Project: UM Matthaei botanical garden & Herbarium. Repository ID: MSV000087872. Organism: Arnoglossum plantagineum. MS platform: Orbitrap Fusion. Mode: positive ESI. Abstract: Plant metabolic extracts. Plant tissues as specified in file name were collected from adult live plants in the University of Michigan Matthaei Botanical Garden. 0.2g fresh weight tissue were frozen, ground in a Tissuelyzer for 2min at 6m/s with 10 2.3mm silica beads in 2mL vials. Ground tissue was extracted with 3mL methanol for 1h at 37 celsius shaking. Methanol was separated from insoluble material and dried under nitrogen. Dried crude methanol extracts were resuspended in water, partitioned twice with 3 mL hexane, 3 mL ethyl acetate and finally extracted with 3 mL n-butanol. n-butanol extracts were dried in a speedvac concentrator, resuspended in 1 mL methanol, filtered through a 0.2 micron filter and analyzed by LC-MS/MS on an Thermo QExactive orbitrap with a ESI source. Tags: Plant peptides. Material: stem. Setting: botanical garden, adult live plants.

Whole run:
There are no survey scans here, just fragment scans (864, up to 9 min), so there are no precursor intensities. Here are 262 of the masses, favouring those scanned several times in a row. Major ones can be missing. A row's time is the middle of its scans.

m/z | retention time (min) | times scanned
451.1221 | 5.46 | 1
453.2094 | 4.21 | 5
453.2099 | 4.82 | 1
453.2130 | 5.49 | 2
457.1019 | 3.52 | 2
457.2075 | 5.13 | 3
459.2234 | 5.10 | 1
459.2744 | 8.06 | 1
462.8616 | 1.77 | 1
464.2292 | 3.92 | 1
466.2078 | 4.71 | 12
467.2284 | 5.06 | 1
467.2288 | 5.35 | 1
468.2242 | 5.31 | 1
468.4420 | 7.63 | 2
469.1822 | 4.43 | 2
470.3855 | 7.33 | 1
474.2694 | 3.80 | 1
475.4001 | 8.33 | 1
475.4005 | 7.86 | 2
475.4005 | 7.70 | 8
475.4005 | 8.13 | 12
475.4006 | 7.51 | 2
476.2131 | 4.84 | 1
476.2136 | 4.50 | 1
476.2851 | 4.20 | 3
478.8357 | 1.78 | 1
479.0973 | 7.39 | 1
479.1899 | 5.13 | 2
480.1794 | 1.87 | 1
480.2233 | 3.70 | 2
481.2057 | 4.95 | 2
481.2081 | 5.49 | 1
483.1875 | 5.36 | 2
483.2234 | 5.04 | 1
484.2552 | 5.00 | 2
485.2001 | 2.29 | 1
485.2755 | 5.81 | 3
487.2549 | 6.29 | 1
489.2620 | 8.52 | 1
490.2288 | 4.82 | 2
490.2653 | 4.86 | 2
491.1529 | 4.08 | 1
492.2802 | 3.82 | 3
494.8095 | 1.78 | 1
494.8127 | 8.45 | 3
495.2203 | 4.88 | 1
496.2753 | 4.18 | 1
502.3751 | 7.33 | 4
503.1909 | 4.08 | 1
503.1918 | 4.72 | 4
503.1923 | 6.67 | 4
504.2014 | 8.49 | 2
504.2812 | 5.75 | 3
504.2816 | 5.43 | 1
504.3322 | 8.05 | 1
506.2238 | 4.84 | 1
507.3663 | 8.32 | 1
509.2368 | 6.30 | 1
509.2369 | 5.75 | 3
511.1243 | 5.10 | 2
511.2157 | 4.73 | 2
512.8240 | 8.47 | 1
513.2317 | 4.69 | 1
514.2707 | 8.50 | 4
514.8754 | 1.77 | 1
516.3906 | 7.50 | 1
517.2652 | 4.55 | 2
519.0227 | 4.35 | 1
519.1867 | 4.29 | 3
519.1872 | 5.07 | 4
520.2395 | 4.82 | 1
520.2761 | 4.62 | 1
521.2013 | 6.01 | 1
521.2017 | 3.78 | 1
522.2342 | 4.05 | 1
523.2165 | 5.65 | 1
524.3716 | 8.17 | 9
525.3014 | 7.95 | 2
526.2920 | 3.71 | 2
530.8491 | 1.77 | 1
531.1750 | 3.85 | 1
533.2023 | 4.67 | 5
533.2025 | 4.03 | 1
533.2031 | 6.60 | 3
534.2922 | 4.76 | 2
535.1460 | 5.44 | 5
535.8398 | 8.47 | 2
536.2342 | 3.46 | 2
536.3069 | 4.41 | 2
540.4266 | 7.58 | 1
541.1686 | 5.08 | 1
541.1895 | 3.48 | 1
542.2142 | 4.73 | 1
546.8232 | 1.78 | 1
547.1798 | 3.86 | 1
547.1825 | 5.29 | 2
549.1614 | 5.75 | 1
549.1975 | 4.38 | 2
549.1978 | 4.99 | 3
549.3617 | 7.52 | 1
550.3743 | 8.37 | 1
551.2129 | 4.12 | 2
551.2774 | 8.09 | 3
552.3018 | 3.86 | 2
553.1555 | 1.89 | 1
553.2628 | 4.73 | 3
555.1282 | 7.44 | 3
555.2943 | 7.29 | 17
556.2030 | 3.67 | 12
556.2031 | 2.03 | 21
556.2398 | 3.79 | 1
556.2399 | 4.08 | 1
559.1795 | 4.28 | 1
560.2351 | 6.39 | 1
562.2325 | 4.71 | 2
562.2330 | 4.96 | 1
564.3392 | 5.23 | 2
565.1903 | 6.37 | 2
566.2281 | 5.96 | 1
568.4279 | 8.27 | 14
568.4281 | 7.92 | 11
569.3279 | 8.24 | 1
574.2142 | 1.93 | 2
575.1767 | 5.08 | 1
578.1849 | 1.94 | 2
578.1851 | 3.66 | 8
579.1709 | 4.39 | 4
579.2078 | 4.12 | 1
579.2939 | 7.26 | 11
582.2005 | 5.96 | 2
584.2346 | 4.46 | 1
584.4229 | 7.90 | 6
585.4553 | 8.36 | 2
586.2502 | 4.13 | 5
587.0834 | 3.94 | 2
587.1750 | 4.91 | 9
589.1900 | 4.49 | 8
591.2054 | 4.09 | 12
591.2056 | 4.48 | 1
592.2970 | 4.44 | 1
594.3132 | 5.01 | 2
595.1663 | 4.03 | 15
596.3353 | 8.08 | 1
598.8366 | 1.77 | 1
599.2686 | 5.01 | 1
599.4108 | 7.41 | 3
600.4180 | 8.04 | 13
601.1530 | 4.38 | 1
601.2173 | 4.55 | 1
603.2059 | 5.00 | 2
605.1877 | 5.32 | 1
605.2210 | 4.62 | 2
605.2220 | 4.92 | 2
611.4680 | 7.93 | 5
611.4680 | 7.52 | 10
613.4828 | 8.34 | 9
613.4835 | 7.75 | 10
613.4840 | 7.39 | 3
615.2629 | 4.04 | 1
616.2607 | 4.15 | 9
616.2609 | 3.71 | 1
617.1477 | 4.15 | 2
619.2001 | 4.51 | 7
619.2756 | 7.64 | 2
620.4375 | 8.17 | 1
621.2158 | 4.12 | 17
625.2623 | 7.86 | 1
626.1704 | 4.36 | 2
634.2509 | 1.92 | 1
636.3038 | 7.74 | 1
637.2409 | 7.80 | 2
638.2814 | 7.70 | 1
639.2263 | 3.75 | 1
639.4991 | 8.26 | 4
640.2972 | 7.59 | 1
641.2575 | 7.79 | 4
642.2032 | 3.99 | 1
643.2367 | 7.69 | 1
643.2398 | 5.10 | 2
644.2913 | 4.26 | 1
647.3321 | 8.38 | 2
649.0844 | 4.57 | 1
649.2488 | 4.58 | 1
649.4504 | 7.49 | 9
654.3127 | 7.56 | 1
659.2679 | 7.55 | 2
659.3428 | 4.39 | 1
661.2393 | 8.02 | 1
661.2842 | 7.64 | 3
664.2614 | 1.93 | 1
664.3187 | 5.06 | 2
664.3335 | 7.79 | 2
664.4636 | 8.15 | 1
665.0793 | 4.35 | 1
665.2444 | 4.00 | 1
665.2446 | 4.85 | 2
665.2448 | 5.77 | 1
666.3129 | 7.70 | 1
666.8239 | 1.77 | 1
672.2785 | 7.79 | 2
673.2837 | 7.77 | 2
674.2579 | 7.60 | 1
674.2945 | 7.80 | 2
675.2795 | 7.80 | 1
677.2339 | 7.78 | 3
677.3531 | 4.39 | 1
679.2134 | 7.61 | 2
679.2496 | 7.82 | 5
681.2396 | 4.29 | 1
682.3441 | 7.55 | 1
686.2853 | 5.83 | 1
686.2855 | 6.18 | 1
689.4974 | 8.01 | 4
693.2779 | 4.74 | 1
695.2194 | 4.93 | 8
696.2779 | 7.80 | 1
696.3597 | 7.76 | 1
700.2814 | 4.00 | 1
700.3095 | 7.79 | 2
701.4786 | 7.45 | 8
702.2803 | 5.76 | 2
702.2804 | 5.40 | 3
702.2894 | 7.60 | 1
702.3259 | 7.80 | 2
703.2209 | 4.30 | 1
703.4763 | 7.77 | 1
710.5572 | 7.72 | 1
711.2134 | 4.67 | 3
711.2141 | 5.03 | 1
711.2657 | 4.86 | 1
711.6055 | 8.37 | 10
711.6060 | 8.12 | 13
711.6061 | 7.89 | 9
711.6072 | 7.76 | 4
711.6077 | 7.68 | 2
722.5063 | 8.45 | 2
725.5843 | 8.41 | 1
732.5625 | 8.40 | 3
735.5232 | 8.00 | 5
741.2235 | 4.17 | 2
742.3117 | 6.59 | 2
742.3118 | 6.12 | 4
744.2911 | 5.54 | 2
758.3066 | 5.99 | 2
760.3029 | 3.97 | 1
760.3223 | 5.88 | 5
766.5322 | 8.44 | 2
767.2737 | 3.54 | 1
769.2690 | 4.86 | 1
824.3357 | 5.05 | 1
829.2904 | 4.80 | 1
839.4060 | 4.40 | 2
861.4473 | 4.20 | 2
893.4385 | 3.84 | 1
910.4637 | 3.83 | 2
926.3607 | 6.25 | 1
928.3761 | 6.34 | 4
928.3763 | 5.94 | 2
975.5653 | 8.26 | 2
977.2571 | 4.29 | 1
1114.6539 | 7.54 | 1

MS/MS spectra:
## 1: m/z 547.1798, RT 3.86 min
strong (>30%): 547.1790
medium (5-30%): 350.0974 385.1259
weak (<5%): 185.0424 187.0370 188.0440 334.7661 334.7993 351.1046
[M+Na]+ of C25H32O12; a weak lead is COc1cc(C(O)C(CO)Oc2ccc(C=CCO)cc2OC2OC(CO)C(O)C(O)C2O)ccc1O or something close to it. Confidence 0.51.
Peaks: 185.0424 = C6H10NaO5+ | 187.0370 = C9H8NaO3+ | 350.0974 = C15H19NaO8+• | 351.1046 = C15H20NaO8+ | 385.1259 = C19H22NaO7+ | 547.1790 = C25H32NaO12+ (precursor)
Structure candidates for C25H32O12 [M+Na]+, most likely first: 0.16 COc1cc(C(O)C(CO)Oc2ccc(C=CCO)cc2OC2OC(CO)C(O)C(O)C2O)ccc1O | 0.09 COc1cc(C(O)C(O)COc2ccc(C=COC3OC(CO)C(O)C(O)C3O)cc2OC)ccc1O | 0.75 not listed

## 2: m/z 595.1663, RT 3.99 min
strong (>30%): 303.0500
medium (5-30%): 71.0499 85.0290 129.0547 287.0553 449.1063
Neutral formula C27H30O15 ([M+H]+); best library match Quercetin-3,7-O-alpha-L-dirhamnopyranoside, SMILES CC1OC(Oc2cc(O)c3c(=O)c(OC4OC(C)C(O)C(O)C4O)c(-c4ccc(O)c(O)c4)oc3c2)C(O)C(O)C1O. No standard was run, so an isomer is possible.
Peaks: 71.0499 = C4H7O+ | 85.0290 = C4H5O2+ | 129.0547 = C6H9O3+ | 287.0553 = C15H11O6+ | 303.0500 = C15H11O7+ | 449.1063 = C21H21O11+

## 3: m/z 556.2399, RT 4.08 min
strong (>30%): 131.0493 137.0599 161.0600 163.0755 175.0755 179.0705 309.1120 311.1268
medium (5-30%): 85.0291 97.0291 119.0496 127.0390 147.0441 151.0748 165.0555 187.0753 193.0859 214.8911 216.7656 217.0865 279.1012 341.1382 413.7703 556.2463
[M+NH4]+ of C26H34O12; a weak lead is COc1cc(C(OC2OC(CO)C(O)C(O)C2O)C(CO)Oc2ccc(C=CCO)cc2OC)ccc1O or something close to it. Confidence 0.53.
Peaks: 85.0291 = C4H5O2+ | 97.0291 = C5H5O2+ | 119.0496 = C8H7O+ | 127.0390 = C6H7O3+ | 131.0493 = C9H7O+ | 137.0599 = C8H9O2+ | 147.0441 = C9H7O2+ | 151.0748 = C9H11O2+ | 161.0600 = C10H9O2+ | 163.0755 = C10H11O2+ | 165.0555 = C9H9O3+ | 175.0755 = C11H11O2+ | 179.0705 = C10H11O3+ | 187.0753 = C12H11O2+ | 193.0859 = C11H13O3+ | 217.0865 = C13H13O3+ | 279.1012 = C18H15O3+

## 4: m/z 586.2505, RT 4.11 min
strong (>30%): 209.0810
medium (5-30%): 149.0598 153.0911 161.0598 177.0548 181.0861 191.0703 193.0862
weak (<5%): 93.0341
[M+NH4]+ of C27H36O13; a weak lead is Citrusin B, COc1cc(C(O)C(CO)Oc2c(OC)cc(C=CCO)cc2OC)ccc1OC1OC(CO)C(O)C(O)C1O or something close to it. Confidence 0.52.
Peaks: 149.0598 = C9H9O2+ | 153.0911 = C9H13O2+ | 161.0598 = C10H9O2+ | 177.0548 = C10H9O3+ | 181.0861 = C10H13O3+ | 191.0703 = C11H11O3+ | 193.0862 = C11H13O3+ | 209.0810 = C11H13O4+
Structure candidates for C27H36O13 [M+NH4]+, most likely first: 0.30 Citrusin B, COc1cc(C(O)C(CO)Oc2c(OC)cc(C=CCO)cc2OC)ccc1OC1OC(CO)C(O)C(O)C1O | 0.11 Guaiacylglycerol beta-sinapyl ether 7-O-glucoside, COc1cc(C(OC2OC(CO)C(O)C(O)C2O)C(CO)Oc2c(OC)cc(C=CCO)cc2OC)ccc1O | 0.03 COc1cc(C(O)C(CO)Oc2c(OC)cc(C=CCOC3OC(CO)C(O)C(O)C3O)cc2OC)ccc1O | 0.56 not listed

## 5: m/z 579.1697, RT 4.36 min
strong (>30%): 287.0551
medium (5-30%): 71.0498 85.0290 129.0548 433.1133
[M+H]+, C27H30O14, O=c1c(OC2OC(C)C(O)C(O)C2O)c(-c2ccc(O)cc2)oc2cc(OC3OC(C)C(O)C(O)C3O)cc(O)c12, Kaempferitrin [level 2] A positional isomer or stereoisomer could give the same spectrum.
Peaks: 71.0498 = C4H7O+ | 85.0290 = C4H5O2+ | 129.0548 = C6H9O3+ | 287.0551 = C15H11O6+ | 433.1133 = C21H21O10+

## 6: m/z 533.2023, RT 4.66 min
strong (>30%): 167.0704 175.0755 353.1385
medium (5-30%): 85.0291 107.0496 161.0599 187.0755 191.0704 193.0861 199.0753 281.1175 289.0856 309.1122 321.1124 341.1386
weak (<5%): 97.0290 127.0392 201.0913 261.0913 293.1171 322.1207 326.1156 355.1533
[M+H-H2O]+ of C27H34O12; a weak lead is COc1cc(C2Oc3c(OC)cc(C=CCO)cc3C2COC2OC(CO)C(O)C(O)C2O)cc(OC)c1O or something close to it. Confidence 0.52. Likely class: 2-arylbenzofuran flavonoids.
Peaks: 85.0291 = C4H5O2+ | 107.0496 = C7H7O+ | 161.0599 = C10H9O2+ | 167.0704 = C9H11O3+ | 175.0755 = C11H11O2+ | 187.0755 = C12H11O2+ | 191.0704 = C11H11O3+ | 193.0861 = C11H13O3+ | 199.0753 = C13H11O2+ | 261.0913 = C18H13O2+ | 281.1175 = C18H17O3+ | 289.0856 = C19H13O3+ | 293.1171 = C19H17O3+ | 309.1122 = C19H17O4+ | 321.1124 = C20H17O4+ | 341.1386 = C20H21O5+ | 353.1385 = C21H21O5+

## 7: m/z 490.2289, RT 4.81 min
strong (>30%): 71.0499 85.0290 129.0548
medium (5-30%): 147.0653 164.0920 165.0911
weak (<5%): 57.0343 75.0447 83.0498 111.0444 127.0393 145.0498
[M+NH4]+ of C22H32O11; a weak lead is Eugenol rutinoside, C=CCc1ccc(OC2OC(COC3OC(C)C(O)C(O)C3O)C(O)C(O)C2O)c(OC)c1 or something close to it. Confidence 0.52.
Peaks: 57.0343 = C3H5O+ | 71.0499 = C4H7O+ | 75.0447 = C3H7O2+ | 83.0498 = C5H7O+ | 85.0290 = C4H5O2+ | 127.0393 = C6H7O3+ | 129.0548 = C6H9O3+ | 145.0498 = C6H9O4+ | 147.0653 = C6H11O4+ | 164.0920 = C6H14NO4+ | 165.0911 = C10H13O2+
Structure candidates for C22H32O11 [M+NH4]+, most likely first: 0.35 Eugenol rutinoside, C=CCc1ccc(OC2OC(COC3OC(C)C(O)C(O)C3O)C(O)C(O)C2O)c(OC)c1 | 0.65 not listed

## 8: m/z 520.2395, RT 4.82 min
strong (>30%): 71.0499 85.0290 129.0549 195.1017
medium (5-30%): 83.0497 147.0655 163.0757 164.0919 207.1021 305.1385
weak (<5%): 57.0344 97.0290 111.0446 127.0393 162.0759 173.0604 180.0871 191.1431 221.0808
[M+NH4]+ of C23H34O12; a weak lead is C=CCc1cc(OC)c(OC2OC(COC3OC(C)C(O)C(O)C3O)C(O)C(O)C2O)c(OC)c1 or something close to it. Confidence 0.52.
Peaks: 57.0344 = C3H5O+ | 71.0499 = C4H7O+ | 83.0497 = C5H7O+ | 85.0290 = C4H5O2+ | 127.0393 = C6H7O3+ | 129.0549 = C6H9O3+ | 147.0655 = C6H11O4+ | 163.0757 = C10H11O2+ | 164.0919 = C6H14NO4+ | 180.0871 = C6H14NO5+ | 195.1017 = C11H15O3+ | 207.1021 = C12H15O3+ | 221.0808 = C12H13O4+
Structure candidates for C23H34O12 [M+NH4]+, most likely first: 0.38 C=CCc1cc(OC)c(OC2OC(COC3OC(C)C(O)C(O)C3O)C(O)C(O)C2O)c(OC)c1 | 0.62 not listed

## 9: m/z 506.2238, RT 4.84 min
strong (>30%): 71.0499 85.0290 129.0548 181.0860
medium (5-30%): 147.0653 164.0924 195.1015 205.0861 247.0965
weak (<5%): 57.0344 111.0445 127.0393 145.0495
[M+NH4]+ of C22H32O12; a weak lead is C=CCc1cc(OC)c(O)c(OC2OC(COC3OC(C)C(O)C(O)C3O)C(O)C(O)C2O)c1 or something close to it. Confidence 0.51. Likely class: Organooxygen compounds.
Peaks: 57.0344 = C3H5O+ | 71.0499 = C4H7O+ | 85.0290 = C4H5O2+ | 127.0393 = C6H7O3+ | 129.0548 = C6H9O3+ | 147.0653 = C6H11O4+ | 164.0924 = C6H14NO4+ | 181.0860 = C10H13O3+ | 195.1015 = C11H15O3+ | 205.0861 = C12H13O3+ | 247.0965 = C14H15O4+
Structure candidates for C22H32O12 [M+NH4]+, most likely first: 0.19 C=CCc1cc(OC)c(O)c(OC2OC(COC3OC(C)C(O)C(O)C3O)C(O)C(O)C2O)c1 | 0.03 COc1cc(C=CCO)ccc1OC1OC(COC2OC(C)C(O)C(O)C2O)C(O)C(O)C1O | 0.78 not listed

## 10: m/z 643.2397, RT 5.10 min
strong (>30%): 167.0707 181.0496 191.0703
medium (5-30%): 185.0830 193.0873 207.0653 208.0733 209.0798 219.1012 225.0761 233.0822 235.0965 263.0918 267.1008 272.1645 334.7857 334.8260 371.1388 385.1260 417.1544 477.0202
[M+H]+ of C33H38O13. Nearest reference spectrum HDPP-syringaresinol, COc1cc(C(=O)C(CO)Oc2c(OC)cc(C3OCC4C(c5cc(OC)c(O)c(OC)c5)OCC34)cc2OC)cc(OC)c1O; the fit is partial, so an isomer is as likely.
Peaks: 167.0707 = C9H11O3+ | 181.0496 = C9H9O4+ | 191.0703 = C11H11O3+ | 207.0653 = C11H11O4+ | 219.1012 = C13H15O3+ | 225.0761 = C11H13O5+ | 233.0822 = C13H13O4+ | 235.0965 = C13H15O4+ | 263.0918 = C14H15O5+ | 267.1008 = C17H15O3+ | 417.1544 = C22H25O8+

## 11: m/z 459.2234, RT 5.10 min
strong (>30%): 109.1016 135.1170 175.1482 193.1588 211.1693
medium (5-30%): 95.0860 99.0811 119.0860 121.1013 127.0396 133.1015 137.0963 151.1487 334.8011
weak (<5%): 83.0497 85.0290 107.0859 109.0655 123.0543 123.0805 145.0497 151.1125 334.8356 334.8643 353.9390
[M+H]+ of C22H34O10; a weak lead is CC1=CC(=O)CC(C)(C)C1CCC(C)OC1OC(COC(=O)CC(=O)O)C(O)C(O)C1O or something close to it. Confidence 0.70. Likely class: Fatty Acyls.
Peaks: 85.0290 = C4H5O2+ | 95.0860 = C7H11+ | 99.0811 = C6H11O+ | 109.1016 = C8H13+ | 119.0860 = C9H11+ | 121.1013 = C9H13+ | 123.0805 = C8H11O+ | 127.0396 = C6H7O3+ | 133.1015 = C10H13+ | 135.1170 = C10H15+ | 137.0963 = C9H13O+ | 145.0497 = C6H9O4+ | 151.1125 = C10H15O+ | 151.1487 = C11H19+ | 175.1482 = C13H19+ | 193.1588 = C13H21O+ | 211.1693 = C13H23O2+

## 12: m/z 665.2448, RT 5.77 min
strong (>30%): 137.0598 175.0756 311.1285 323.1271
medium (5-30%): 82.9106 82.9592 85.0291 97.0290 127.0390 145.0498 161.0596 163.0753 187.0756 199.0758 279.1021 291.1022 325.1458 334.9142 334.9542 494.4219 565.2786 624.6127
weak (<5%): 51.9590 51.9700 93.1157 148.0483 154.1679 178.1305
[M+H-H2O]+ of C32H42O16; a weak lead is COc1cc(C2Oc3c(OC)cc(C=CCOC4OC(CO)C(O)C(O)C4O)cc3C2CO)ccc1OC1OC(CO)C(O)C(O)C1O or something close to it. Confidence 0.52.
Peaks: 85.0291 = C4H5O2+ | 97.0290 = C5H5O2+ | 127.0390 = C6H7O3+ | 137.0598 = C8H9O2+ | 145.0498 = C6H9O4+ | 161.0596 = C10H9O2+ | 163.0753 = C10H11O2+ | 175.0756 = C11H11O2+ | 187.0756 = C12H11O2+ | 199.0758 = C13H11O2+ | 279.1021 = C18H15O3+ | 291.1022 = C19H15O3+ | 311.1285 = C19H19O4+ | 323.1271 = C20H19O4+

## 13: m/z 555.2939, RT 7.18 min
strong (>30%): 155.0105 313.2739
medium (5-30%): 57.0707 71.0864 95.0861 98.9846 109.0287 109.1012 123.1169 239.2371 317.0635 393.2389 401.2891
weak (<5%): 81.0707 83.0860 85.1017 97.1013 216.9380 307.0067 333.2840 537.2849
Likely the lipid LPI 16:0 (C25H49O12P, [M+H-H2O]+). Confidence 0.72.
Peaks: 57.0707 = C4H9+ | 71.0864 = C5H11+ | 81.0707 = C6H9+ | 95.0861 = C7H11+ | 98.9846 = H4O4P+ | 109.0287 = C6H5O2+ | 109.1012 = C8H13+ | 123.1169 = C9H15+ | 155.0105 = C3H8O5P+ | 239.2371 = C16H31O+ | 313.2739 = C19H37O3+ | 317.0635 = C9H18O10P+ | 393.2389 = C19H38O6P+ | 401.2891 = C22H41O6+ | 537.2849 = C25H46O10P+ (loss of H2O)

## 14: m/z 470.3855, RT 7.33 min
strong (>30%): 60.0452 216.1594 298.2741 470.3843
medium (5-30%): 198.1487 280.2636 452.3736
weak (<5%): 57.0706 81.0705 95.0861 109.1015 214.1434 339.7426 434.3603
A weak lead: Cer 27:2;O4, C27H51NO5, [M+H]+. Confidence 0.57.
Peaks: 60.0452 = C2H6NO+ | 109.1015 = C8H13+ | 198.1487 = C11H20NO2+ | 214.1434 = C11H20NO3+ | 216.1594 = C11H22NO3+ | 280.2636 = C18H34NO+ | 298.2741 = C18H36NO2+ | 452.3736 = C27H50NO4+ (loss of H2O) | 470.3843 = C27H52NO5+ (precursor)

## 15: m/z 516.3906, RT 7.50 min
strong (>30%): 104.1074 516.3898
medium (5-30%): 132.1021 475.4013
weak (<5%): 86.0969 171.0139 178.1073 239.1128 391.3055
[M+H]+ of C28H53NO7; a weak lead is LDGCC 18:1, CCCCCCCCC=CCCCCCCCC(=O)OCC(O)COC(OCC[N+](C)(C)C)C(=O)[O-] or something close to it. A better scan would help confirm this. Confidence 0.58.
Peaks: 86.0969 = C5H12N+ | 104.1074 = C5H14NO+ | 132.1021 = C6H14NO2+ | 178.1073 = C7H16NO4+ | 239.1128 = C9H19O7+ | 391.3055 = C21H43O6+ | 516.3898 = C28H54NO7+ (precursor)

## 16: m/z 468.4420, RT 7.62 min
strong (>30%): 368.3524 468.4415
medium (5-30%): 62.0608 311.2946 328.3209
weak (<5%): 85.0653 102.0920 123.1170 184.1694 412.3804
Likely CCCCCCCCCCCCCCCCCC(=O)OCCN1C(C)(C)CC(O)CC1(C)C or a close isomer (C29H57NO3, [M+H]+). Confidence 0.71.
Peaks: 62.0608 = C2H8NO+ | 102.0920 = C5H12NO+ | 123.1170 = C9H15+ | 311.2946 = C20H39O2+ | 328.3209 = C20H42NO2+ | 368.3524 = C23H46NO2+ | 412.3804 = C25H50NO3+ (loss of C4H8) | 468.4415 = C29H58NO3+ (precursor)

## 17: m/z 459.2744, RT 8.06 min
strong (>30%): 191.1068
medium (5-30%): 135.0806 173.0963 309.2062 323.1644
[M+H]+ of C27H38O6, probably CCCCOCCOCC(O)COc1ccc(C(C)(C)c2ccc(OCC3CO3)cc2)cc1. Confidence 0.70. Likely class: Benzene and substituted derivatives.
Peaks: 135.0806 = C9H11O+ | 173.0963 = C12H13O+ | 191.1068 = C12H15O2+ | 309.2062 = C18H29O4+
Structure candidates for C27H38O6 [M+H]+, most likely first: 0.70 CCCCOCCOCC(O)COc1ccc(C(C)(C)c2ccc(OCC3CO3)cc2)cc1 | 0.30 not listed

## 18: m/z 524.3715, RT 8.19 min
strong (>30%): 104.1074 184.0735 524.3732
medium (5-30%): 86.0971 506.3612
Level 3: LPC 18:0 | C26H54NO7P | [M+H]+.
Peaks: 86.0971 = C5H12N+ | 104.1074 = C5H14NO+ | 184.0735 = C5H15NO4P+ | 506.3612 = C26H53NO6P+ (loss of H2O) | 524.3732 = C26H55NO7P+ (precursor)

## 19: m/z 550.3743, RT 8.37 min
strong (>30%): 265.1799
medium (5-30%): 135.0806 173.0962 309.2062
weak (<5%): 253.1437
[M+NH4]+ of C31H48O7; best candidate, uncertain: CCCCOCCOCC(O)COc1ccc(C(C)(C)c2ccc(OCC(O)COCCCC)cc2)cc1. Confidence 0.65. Likely class: Benzene and substituted derivatives.
Peaks: 135.0806 = C9H11O+ | 173.0962 = C12H13O+ | 265.1799 = C16H25O3+ | 309.2062 = C18H29O4+
Structure candidates for C31H48O7 [M+NH4]+, most likely first: 0.65 CCCCOCCOCC(O)COc1ccc(C(C)(C)c2ccc(OCC(O)COCCCC)cc2)cc1 | 0.03 CC(C)COCCOCC(O)COc1ccc(C(C)(C)c2ccc(OCC(O)COCC(C)C)cc2)cc1 (in silico) | 0.32 not listed

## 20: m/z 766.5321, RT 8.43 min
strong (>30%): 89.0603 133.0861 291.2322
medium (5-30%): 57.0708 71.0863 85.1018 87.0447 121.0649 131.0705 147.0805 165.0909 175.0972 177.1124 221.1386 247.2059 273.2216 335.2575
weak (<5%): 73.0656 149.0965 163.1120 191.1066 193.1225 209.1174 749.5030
[M+NH4]+ of C39H72O13; a weak lead is CCCCCCCCCc1ccc(OCCOCCOCCOCCOCCOCCOCCOCCOCCOCCOCCOCCO)cc1 or something close to it. Confidence 0.52.
Peaks: 57.0708 = C4H9+ | 71.0863 = C5H11+ | 73.0656 = C4H9O+ | 85.1018 = C6H13+ | 87.0447 = C4H7O2+ | 89.0603 = C4H9O2+ | 121.0649 = C8H9O+ | 131.0705 = C6H11O3+ | 133.0861 = C6H13O3+ | 147.0805 = C10H11O+ | 163.1120 = C11H15O+ | 165.0909 = C10H13O2+ | 175.0972 = C8H15O4+ | 177.1124 = C8H17O4+ | 191.1066 = C12H15O2+ | 221.1386 = C10H21O5+ | 247.2059 = C17H27O+ | 273.2216 = C19H29O+ | 291.2322 = C19H31O2+ | 335.2575 = C21H35O3+
Structure candidates for C39H72O13 [M+NH4]+, most likely first: 0.33 CCCCCCCCCc1ccc(OCCOCCOCCOCCOCCOCCOCCOCCOCCOCCOCCOCCO)cc1 | 0.04 CCCCCCC(C)(C)c1ccc(OCCOCCOCCOCCOCCOCCOCCOCCOCCOCCOCCOCCO)cc1 | 0.63 not listed

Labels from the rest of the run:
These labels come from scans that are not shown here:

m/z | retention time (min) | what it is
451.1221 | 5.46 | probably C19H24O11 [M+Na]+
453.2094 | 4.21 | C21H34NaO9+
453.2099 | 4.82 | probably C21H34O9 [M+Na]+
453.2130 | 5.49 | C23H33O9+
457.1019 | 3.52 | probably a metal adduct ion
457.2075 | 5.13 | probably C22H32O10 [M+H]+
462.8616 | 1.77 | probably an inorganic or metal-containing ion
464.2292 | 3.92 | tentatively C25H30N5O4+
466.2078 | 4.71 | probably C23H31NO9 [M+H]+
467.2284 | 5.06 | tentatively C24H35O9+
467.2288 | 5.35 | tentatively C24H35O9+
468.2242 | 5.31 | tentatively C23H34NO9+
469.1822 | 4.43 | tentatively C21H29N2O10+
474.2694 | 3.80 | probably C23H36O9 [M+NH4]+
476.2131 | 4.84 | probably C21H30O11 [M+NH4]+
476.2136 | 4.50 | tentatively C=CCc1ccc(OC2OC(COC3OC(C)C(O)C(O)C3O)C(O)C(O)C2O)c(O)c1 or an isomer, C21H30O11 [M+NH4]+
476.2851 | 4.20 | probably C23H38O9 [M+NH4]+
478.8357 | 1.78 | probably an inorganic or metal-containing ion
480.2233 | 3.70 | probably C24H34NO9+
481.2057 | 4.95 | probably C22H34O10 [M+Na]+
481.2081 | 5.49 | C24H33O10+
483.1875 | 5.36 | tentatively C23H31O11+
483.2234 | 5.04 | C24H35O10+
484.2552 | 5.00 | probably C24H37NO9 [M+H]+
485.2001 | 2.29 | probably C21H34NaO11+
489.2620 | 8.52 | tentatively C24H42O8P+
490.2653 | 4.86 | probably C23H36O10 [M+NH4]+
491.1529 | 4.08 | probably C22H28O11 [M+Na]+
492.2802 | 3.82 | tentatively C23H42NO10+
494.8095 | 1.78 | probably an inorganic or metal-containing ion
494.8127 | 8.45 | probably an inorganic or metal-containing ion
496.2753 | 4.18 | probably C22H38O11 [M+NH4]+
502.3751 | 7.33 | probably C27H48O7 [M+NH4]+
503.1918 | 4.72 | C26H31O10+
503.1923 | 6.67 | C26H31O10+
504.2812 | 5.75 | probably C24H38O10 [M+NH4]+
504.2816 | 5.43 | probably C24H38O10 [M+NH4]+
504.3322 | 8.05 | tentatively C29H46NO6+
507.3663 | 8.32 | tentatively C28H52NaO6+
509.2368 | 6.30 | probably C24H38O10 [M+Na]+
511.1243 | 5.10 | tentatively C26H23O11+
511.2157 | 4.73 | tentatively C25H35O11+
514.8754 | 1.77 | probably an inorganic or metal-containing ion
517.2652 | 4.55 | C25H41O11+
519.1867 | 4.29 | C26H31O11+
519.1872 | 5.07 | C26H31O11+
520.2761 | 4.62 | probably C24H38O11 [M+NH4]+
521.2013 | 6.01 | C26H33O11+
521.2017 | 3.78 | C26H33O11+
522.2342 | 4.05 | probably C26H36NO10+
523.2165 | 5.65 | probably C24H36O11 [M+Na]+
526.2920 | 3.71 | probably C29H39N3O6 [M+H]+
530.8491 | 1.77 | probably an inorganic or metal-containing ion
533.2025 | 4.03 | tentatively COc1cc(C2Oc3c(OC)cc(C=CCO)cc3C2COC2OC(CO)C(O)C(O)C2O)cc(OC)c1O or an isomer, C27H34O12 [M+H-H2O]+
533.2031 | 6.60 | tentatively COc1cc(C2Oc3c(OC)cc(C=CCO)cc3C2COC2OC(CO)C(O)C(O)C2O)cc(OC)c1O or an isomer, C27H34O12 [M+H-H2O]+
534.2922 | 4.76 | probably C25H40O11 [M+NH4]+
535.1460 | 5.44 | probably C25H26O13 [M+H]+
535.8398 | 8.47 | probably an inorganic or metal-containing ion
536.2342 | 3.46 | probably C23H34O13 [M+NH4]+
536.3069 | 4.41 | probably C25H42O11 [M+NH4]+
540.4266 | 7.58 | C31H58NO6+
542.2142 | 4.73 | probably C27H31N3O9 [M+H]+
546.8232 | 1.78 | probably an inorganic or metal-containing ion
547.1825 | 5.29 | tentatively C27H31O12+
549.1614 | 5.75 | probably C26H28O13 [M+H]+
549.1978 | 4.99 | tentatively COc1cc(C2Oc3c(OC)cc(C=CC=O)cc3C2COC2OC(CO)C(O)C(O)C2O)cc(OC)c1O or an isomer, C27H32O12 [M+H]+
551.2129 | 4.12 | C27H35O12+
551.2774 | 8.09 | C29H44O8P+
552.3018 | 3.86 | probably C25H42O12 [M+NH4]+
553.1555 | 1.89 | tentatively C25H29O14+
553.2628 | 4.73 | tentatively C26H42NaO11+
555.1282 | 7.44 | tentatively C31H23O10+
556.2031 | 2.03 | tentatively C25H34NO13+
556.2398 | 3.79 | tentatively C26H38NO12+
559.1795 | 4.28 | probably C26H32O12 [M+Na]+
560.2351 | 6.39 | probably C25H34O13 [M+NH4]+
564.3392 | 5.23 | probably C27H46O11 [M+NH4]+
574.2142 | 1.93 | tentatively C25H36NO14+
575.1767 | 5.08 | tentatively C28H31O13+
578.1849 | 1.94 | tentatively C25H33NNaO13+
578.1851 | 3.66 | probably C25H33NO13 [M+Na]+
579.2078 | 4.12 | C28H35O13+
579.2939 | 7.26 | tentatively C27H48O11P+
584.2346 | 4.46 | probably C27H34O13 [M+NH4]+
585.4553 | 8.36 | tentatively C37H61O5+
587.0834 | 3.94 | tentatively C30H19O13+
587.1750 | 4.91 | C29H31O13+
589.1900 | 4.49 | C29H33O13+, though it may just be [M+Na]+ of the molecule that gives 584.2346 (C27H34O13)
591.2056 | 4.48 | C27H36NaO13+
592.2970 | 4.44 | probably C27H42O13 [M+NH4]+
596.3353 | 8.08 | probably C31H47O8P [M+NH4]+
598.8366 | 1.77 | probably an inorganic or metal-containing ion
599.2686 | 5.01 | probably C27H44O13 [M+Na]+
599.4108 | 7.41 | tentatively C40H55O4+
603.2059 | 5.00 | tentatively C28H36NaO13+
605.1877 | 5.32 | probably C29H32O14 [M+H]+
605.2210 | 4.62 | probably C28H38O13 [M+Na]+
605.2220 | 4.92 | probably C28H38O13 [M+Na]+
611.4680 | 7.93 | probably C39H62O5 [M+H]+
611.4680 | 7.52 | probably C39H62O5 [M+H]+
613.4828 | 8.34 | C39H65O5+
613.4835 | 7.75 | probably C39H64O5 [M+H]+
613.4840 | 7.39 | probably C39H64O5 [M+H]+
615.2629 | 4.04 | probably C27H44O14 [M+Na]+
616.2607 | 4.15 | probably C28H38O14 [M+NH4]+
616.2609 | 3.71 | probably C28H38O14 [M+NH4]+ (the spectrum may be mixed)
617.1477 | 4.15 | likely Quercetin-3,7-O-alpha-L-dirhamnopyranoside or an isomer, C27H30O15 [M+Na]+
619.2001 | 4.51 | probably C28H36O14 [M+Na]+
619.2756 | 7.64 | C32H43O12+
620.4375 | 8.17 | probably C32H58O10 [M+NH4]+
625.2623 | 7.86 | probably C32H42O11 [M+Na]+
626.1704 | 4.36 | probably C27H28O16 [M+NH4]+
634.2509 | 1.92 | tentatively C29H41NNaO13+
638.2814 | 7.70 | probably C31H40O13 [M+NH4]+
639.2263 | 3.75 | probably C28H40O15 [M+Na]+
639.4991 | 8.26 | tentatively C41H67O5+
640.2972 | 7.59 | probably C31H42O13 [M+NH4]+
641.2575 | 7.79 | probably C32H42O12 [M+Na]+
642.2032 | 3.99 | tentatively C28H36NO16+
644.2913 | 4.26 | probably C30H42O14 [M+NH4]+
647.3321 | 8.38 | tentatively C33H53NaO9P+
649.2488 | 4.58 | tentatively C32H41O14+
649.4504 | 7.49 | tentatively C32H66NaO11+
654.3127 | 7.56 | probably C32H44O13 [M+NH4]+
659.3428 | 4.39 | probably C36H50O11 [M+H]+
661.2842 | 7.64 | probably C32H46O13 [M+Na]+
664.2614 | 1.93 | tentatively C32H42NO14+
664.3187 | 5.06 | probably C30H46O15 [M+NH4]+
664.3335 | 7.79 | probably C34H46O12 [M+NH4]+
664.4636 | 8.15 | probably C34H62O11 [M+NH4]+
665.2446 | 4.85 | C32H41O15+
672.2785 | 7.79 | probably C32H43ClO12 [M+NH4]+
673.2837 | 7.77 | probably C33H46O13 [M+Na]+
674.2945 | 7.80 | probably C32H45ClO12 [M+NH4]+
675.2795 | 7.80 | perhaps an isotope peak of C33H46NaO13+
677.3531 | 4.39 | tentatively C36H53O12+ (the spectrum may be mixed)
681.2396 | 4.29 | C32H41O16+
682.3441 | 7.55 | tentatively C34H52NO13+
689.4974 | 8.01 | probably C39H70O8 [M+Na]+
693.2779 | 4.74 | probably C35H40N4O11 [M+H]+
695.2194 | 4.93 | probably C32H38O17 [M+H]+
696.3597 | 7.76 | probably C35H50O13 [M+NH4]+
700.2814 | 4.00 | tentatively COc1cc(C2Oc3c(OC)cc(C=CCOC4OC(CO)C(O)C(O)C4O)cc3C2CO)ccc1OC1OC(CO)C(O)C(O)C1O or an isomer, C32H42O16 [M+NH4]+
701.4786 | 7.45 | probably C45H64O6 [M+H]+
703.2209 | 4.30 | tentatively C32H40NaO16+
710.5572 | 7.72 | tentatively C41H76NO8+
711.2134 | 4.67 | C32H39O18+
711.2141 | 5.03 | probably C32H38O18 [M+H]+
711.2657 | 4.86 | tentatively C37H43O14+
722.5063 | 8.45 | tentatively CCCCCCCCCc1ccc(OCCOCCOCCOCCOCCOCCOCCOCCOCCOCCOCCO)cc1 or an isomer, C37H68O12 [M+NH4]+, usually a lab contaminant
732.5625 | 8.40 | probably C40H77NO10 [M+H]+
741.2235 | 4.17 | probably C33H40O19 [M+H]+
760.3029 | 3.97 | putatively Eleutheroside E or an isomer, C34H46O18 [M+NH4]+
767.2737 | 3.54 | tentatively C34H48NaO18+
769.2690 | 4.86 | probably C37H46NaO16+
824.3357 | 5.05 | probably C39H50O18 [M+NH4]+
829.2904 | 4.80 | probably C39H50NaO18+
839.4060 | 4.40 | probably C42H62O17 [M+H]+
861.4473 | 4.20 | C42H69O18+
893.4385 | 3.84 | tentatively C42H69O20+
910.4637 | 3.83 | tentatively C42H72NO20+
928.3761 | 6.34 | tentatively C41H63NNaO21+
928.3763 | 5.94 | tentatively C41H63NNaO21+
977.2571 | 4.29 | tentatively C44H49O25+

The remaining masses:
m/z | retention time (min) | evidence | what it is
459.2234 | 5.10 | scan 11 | tentatively CC1=CC(=O)CC(C)(C)C1CCC(C)OC1OC(COC(=O)CC(=O)O)C(O)C(O)C1O or an isomer, C22H34O10 [M+H]+
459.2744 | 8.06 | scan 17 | likely CCCCOCCOCC(O)COc1ccc(C(C)(C)c2ccc(OCC3CO3)cc2)cc1, C27H38O6 [M+H]+, usually a lab contaminant
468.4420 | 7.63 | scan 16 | likely CCCCCCCCCCCCCCCCCC(=O)OCCN1C(C)(C)CC(O)CC1(C)C or an isomer, C29H57NO3 [M+H]+, usually a lab contaminant
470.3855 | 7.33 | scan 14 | tentatively Cer 27:2;O4, C27H51NO5 [M+H]+
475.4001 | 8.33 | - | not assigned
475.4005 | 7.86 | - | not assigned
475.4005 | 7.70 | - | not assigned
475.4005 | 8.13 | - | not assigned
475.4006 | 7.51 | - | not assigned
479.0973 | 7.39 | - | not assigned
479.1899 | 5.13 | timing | probably [M+Na]+ of the molecule that gives 457.2075 (C22H32O10)
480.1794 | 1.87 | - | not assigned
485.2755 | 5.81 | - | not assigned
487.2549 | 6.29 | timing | probably [M+H]+ of the molecule that gives 509.2368 (C24H38O10)
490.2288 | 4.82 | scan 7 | tentatively Eugenol rutinoside or an isomer, C22H32O11 [M+NH4]+
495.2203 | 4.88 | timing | probably [M+Na]+ of the molecule that gives 490.2653 (C23H36O10)
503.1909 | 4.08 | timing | probably [M+H-2H2O]+ of the molecule that gives 556.2399 (C26H34O12)
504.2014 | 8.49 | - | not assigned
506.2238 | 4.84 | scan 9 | tentatively C=CCc1cc(OC)c(O)c(OC2OC(COC3OC(C)C(O)C(O)C3O)C(O)C(O)C2O)c1 or an isomer, C22H32O12 [M+NH4]+
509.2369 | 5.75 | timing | probably [M+Na]+ of the molecule that gives 504.2812 (C24H38O10)
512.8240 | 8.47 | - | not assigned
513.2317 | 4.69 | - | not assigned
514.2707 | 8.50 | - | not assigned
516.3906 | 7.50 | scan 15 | tentatively LDGCC 18:1 or an isomer, C28H53NO7 [M+H]+
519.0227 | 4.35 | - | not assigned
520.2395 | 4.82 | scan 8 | tentatively C=CCc1cc(OC)c(OC2OC(COC3OC(C)C(O)C(O)C3O)C(O)C(O)C2O)c(OC)c1 or an isomer, C23H34O12 [M+NH4]+
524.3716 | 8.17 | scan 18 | LPC 18:0, C26H54NO7P [M+H]+
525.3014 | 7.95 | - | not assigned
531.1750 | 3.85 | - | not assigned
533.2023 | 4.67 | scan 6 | tentatively COc1cc(C2Oc3c(OC)cc(C=CCO)cc3C2COC2OC(CO)C(O)C(O)C2O)cc(OC)c1O or an isomer, C27H34O12 [M+H-H2O]+
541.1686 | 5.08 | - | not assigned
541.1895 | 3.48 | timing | probably [M+Na]+ of the molecule that gives 536.2342 (C23H34O13)
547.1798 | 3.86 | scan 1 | tentatively COc1cc(C(O)C(CO)Oc2ccc(C=CCO)cc2OC2OC(CO)C(O)C(O)C2O)ccc1O or an isomer, C25H32O12 [M+Na]+
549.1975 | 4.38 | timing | probably [M+H-H2O]+ of the molecule that gives 584.2346 (C27H34O13)
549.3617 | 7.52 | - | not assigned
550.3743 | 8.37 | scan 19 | tentatively CCCCOCCOCC(O)COc1ccc(C(C)(C)c2ccc(OCC(O)COCCCC)cc2)cc1, C31H48O7 [M+NH4]+, usually a lab contaminant
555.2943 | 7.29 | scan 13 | likely LPI 16:0, C25H49O12P [M+H-H2O]+
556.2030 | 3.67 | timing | probably [M+H]+ of the molecule that gives 578.1851 (C25H33NO13)
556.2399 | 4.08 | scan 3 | tentatively COc1cc(C(OC2OC(CO)C(O)C(O)C2O)C(CO)Oc2ccc(C=CCO)cc2OC)ccc1O or an isomer, C26H34O12 [M+NH4]+
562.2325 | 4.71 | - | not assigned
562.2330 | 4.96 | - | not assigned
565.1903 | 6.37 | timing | probably [M+Na]+ of the molecule that gives 560.2351 (C25H34O13)
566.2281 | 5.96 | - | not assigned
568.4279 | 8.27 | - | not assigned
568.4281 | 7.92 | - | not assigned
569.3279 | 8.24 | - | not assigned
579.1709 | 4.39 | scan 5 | putatively Kaempferitrin or an isomer, C27H30O14 [M+H]+
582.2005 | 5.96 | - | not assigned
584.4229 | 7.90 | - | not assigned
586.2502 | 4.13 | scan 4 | tentatively Citrusin B or an isomer, C27H36O13 [M+NH4]+
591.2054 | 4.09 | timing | probably [M+Na]+ of the molecule that gives 586.2502 (tentatively Citrusin B or an isomer)
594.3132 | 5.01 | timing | probably [M+NH4]+ of the molecule that gives 599.2686 (C27H44O13)
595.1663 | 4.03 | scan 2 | putatively Quercetin-3,7-O-alpha-L-dirhamnopyranoside or an isomer, C27H30O15 [M+H]+
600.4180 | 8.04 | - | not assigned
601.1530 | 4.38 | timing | probably [M+Na]+ of the molecule that gives 579.1709 (putatively Kaempferitrin or an isomer)
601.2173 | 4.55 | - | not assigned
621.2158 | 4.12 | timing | probably [M+Na]+ of the molecule that gives 616.2607 (C28H38O14)
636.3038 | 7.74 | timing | probably [M+NH4]+ of the molecule that gives 641.2575 (C32H42O12)
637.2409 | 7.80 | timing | probably [M+H-H2O]+ of the molecule that gives 672.2785 (C32H43ClO12)
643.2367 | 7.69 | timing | probably [M+Na]+ of the molecule that gives 638.2814 (C31H40O13)
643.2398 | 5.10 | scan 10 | tentatively HDPP-syringaresinol or an isomer, C33H38O13 [M+H]+
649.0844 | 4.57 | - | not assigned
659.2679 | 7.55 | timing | probably [M+Na]+ of the molecule that gives 654.3127 (C32H44O13)
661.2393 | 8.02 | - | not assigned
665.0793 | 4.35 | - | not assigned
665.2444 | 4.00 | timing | probably [M+H-H2O]+ of the molecule that gives 700.2814 (C32H42O16)
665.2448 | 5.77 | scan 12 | tentatively COc1cc(C2Oc3c(OC)cc(C=CCOC4OC(CO)C(O)C(O)C4O)cc3C2CO)ccc1OC1OC(CO)C(O)C(O)C1O or an isomer, C32H42O16 [M+H-H2O]+
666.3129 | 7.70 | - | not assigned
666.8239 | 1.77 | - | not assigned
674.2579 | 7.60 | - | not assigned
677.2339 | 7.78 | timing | probably [M+Na]+ of the molecule that gives 672.2785 (C32H43ClO12)
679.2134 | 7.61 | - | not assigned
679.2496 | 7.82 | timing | probably [M+Na]+ of the molecule that gives 674.2945 (C32H45ClO12)
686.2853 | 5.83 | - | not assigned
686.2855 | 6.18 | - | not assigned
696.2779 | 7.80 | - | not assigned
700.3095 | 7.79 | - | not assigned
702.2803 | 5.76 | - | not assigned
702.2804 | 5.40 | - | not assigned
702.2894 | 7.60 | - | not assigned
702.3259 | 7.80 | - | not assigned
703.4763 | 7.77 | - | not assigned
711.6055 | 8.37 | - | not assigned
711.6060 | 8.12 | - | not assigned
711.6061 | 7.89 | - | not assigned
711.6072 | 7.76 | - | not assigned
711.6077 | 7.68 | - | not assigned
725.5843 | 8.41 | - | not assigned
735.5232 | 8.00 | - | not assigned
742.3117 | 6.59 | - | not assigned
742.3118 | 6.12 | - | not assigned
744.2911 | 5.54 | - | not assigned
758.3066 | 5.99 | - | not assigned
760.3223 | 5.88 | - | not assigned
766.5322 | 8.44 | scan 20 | tentatively CCCCCCCCCc1ccc(OCCOCCOCCOCCOCCOCCOCCOCCOCCOCCOCCOCCO)cc1 or an isomer, C39H72O13 [M+NH4]+, usually a lab contaminant
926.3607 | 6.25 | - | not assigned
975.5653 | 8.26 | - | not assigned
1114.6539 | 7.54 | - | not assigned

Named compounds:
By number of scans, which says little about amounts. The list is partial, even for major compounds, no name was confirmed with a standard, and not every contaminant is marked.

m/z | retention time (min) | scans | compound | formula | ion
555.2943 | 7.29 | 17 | likely LPI 16:0 | C25H49O12P | [M+H-H2O]+
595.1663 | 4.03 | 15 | putatively Quercetin-3,7-O-alpha-L-dirhamnopyranoside or an isomer | C27H30O15 | [M+H]+
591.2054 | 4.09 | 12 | tentatively Citrusin B or an isomer | C27H36O13 | probably [M+Na]+
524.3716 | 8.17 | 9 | LPC 18:0 | C26H54NO7P | [M+H]+
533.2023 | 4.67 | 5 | tentatively COc1cc(C2Oc3c(OC)cc(C=CCO)cc3C2COC2OC(CO)C(O)C(O)C2O)cc(OC)c1O or an isomer | C27H34O12 | [M+H-H2O]+
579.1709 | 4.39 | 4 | putatively Kaempferitrin or an isomer | C27H30O14 | [M+H]+
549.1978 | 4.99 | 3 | tentatively COc1cc(C2Oc3c(OC)cc(C=CC=O)cc3C2COC2OC(CO)C(O)C(O)C2O)cc(OC)c1O or an isomer | C27H32O12 | [M+H]+
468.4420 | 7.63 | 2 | likely CCCCCCCCCCCCCCCCCC(=O)OCCN1C(C)(C)CC(O)CC1(C)C or an isomer, usually a lab contaminant | C29H57NO3 | [M+H]+
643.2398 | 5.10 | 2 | tentatively HDPP-syringaresinol or an isomer | C33H38O13 | [M+H]+
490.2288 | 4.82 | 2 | tentatively Eugenol rutinoside or an isomer | C22H32O11 | [M+NH4]+
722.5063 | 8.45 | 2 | tentatively CCCCCCCCCc1ccc(OCCOCCOCCOCCOCCOCCOCCOCCOCCOCCOCCO)cc1 or an isomer, usually a lab contaminant | C37H68O12 | [M+NH4]+
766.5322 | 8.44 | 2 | tentatively CCCCCCCCCc1ccc(OCCOCCOCCOCCOCCOCCOCCOCCOCCOCCOCCOCCO)cc1 or an isomer, usually a lab contaminant | C39H72O13 | [M+NH4]+
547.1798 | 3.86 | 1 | tentatively COc1cc(C(O)C(CO)Oc2ccc(C=CCO)cc2OC2OC(CO)C(O)C(O)C2O)ccc1O or an isomer | C25H32O12 | [M+Na]+
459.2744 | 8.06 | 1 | likely CCCCOCCOCC(O)COc1ccc(C(C)(C)c2ccc(OCC3CO3)cc2)cc1, usually a lab contaminant | C27H38O6 | [M+H]+
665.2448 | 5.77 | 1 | tentatively COc1cc(C2Oc3c(OC)cc(C=CCOC4OC(CO)C(O)C(O)C4O)cc3C2CO)ccc1OC1OC(CO)C(O)C(O)C1O or an isomer | C32H42O16 | [M+H-H2O]+
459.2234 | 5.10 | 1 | tentatively CC1=CC(=O)CC(C)(C)C1CCC(C)OC1OC(COC(=O)CC(=O)O)C(O)C(O)C1O or an isomer | C22H34O10 | [M+H]+
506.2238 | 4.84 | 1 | tentatively C=CCc1cc(OC)c(O)c(OC2OC(COC3OC(C)C(O)C(O)C3O)C(O)C(O)C2O)c1 or an isomer | C22H32O12 | [M+NH4]+
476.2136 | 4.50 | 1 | tentatively C=CCc1ccc(OC2OC(COC3OC(C)C(O)C(O)C3O)C(O)C(O)C2O)c(O)c1 or an isomer | C21H30O11 | [M+NH4]+
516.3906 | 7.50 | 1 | tentatively LDGCC 18:1 or an isomer | C28H53NO7 | [M+H]+
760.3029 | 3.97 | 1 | putatively Eleutheroside E or an isomer | C34H46O18 | [M+NH4]+
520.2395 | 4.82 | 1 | tentatively C=CCc1cc(OC)c(OC2OC(COC3OC(C)C(O)C(O)C3O)C(O)C(O)C2O)c(OC)c1 or an isomer | C23H34O12 | [M+NH4]+
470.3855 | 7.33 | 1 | tentatively Cer 27:2;O4 | C27H51NO5 | [M+H]+
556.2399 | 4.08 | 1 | tentatively COc1cc(C(OC2OC(CO)C(O)C(O)C2O)C(CO)Oc2ccc(C=CCO)cc2OC)ccc1O or an isomer | C26H34O12 | [M+NH4]+
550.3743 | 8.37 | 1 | tentatively CCCCOCCOCC(O)COc1ccc(C(C)(C)c2ccc(OCC(O)COCCCC)cc2)cc1, usually a lab contaminant | C31H48O7 | [M+NH4]+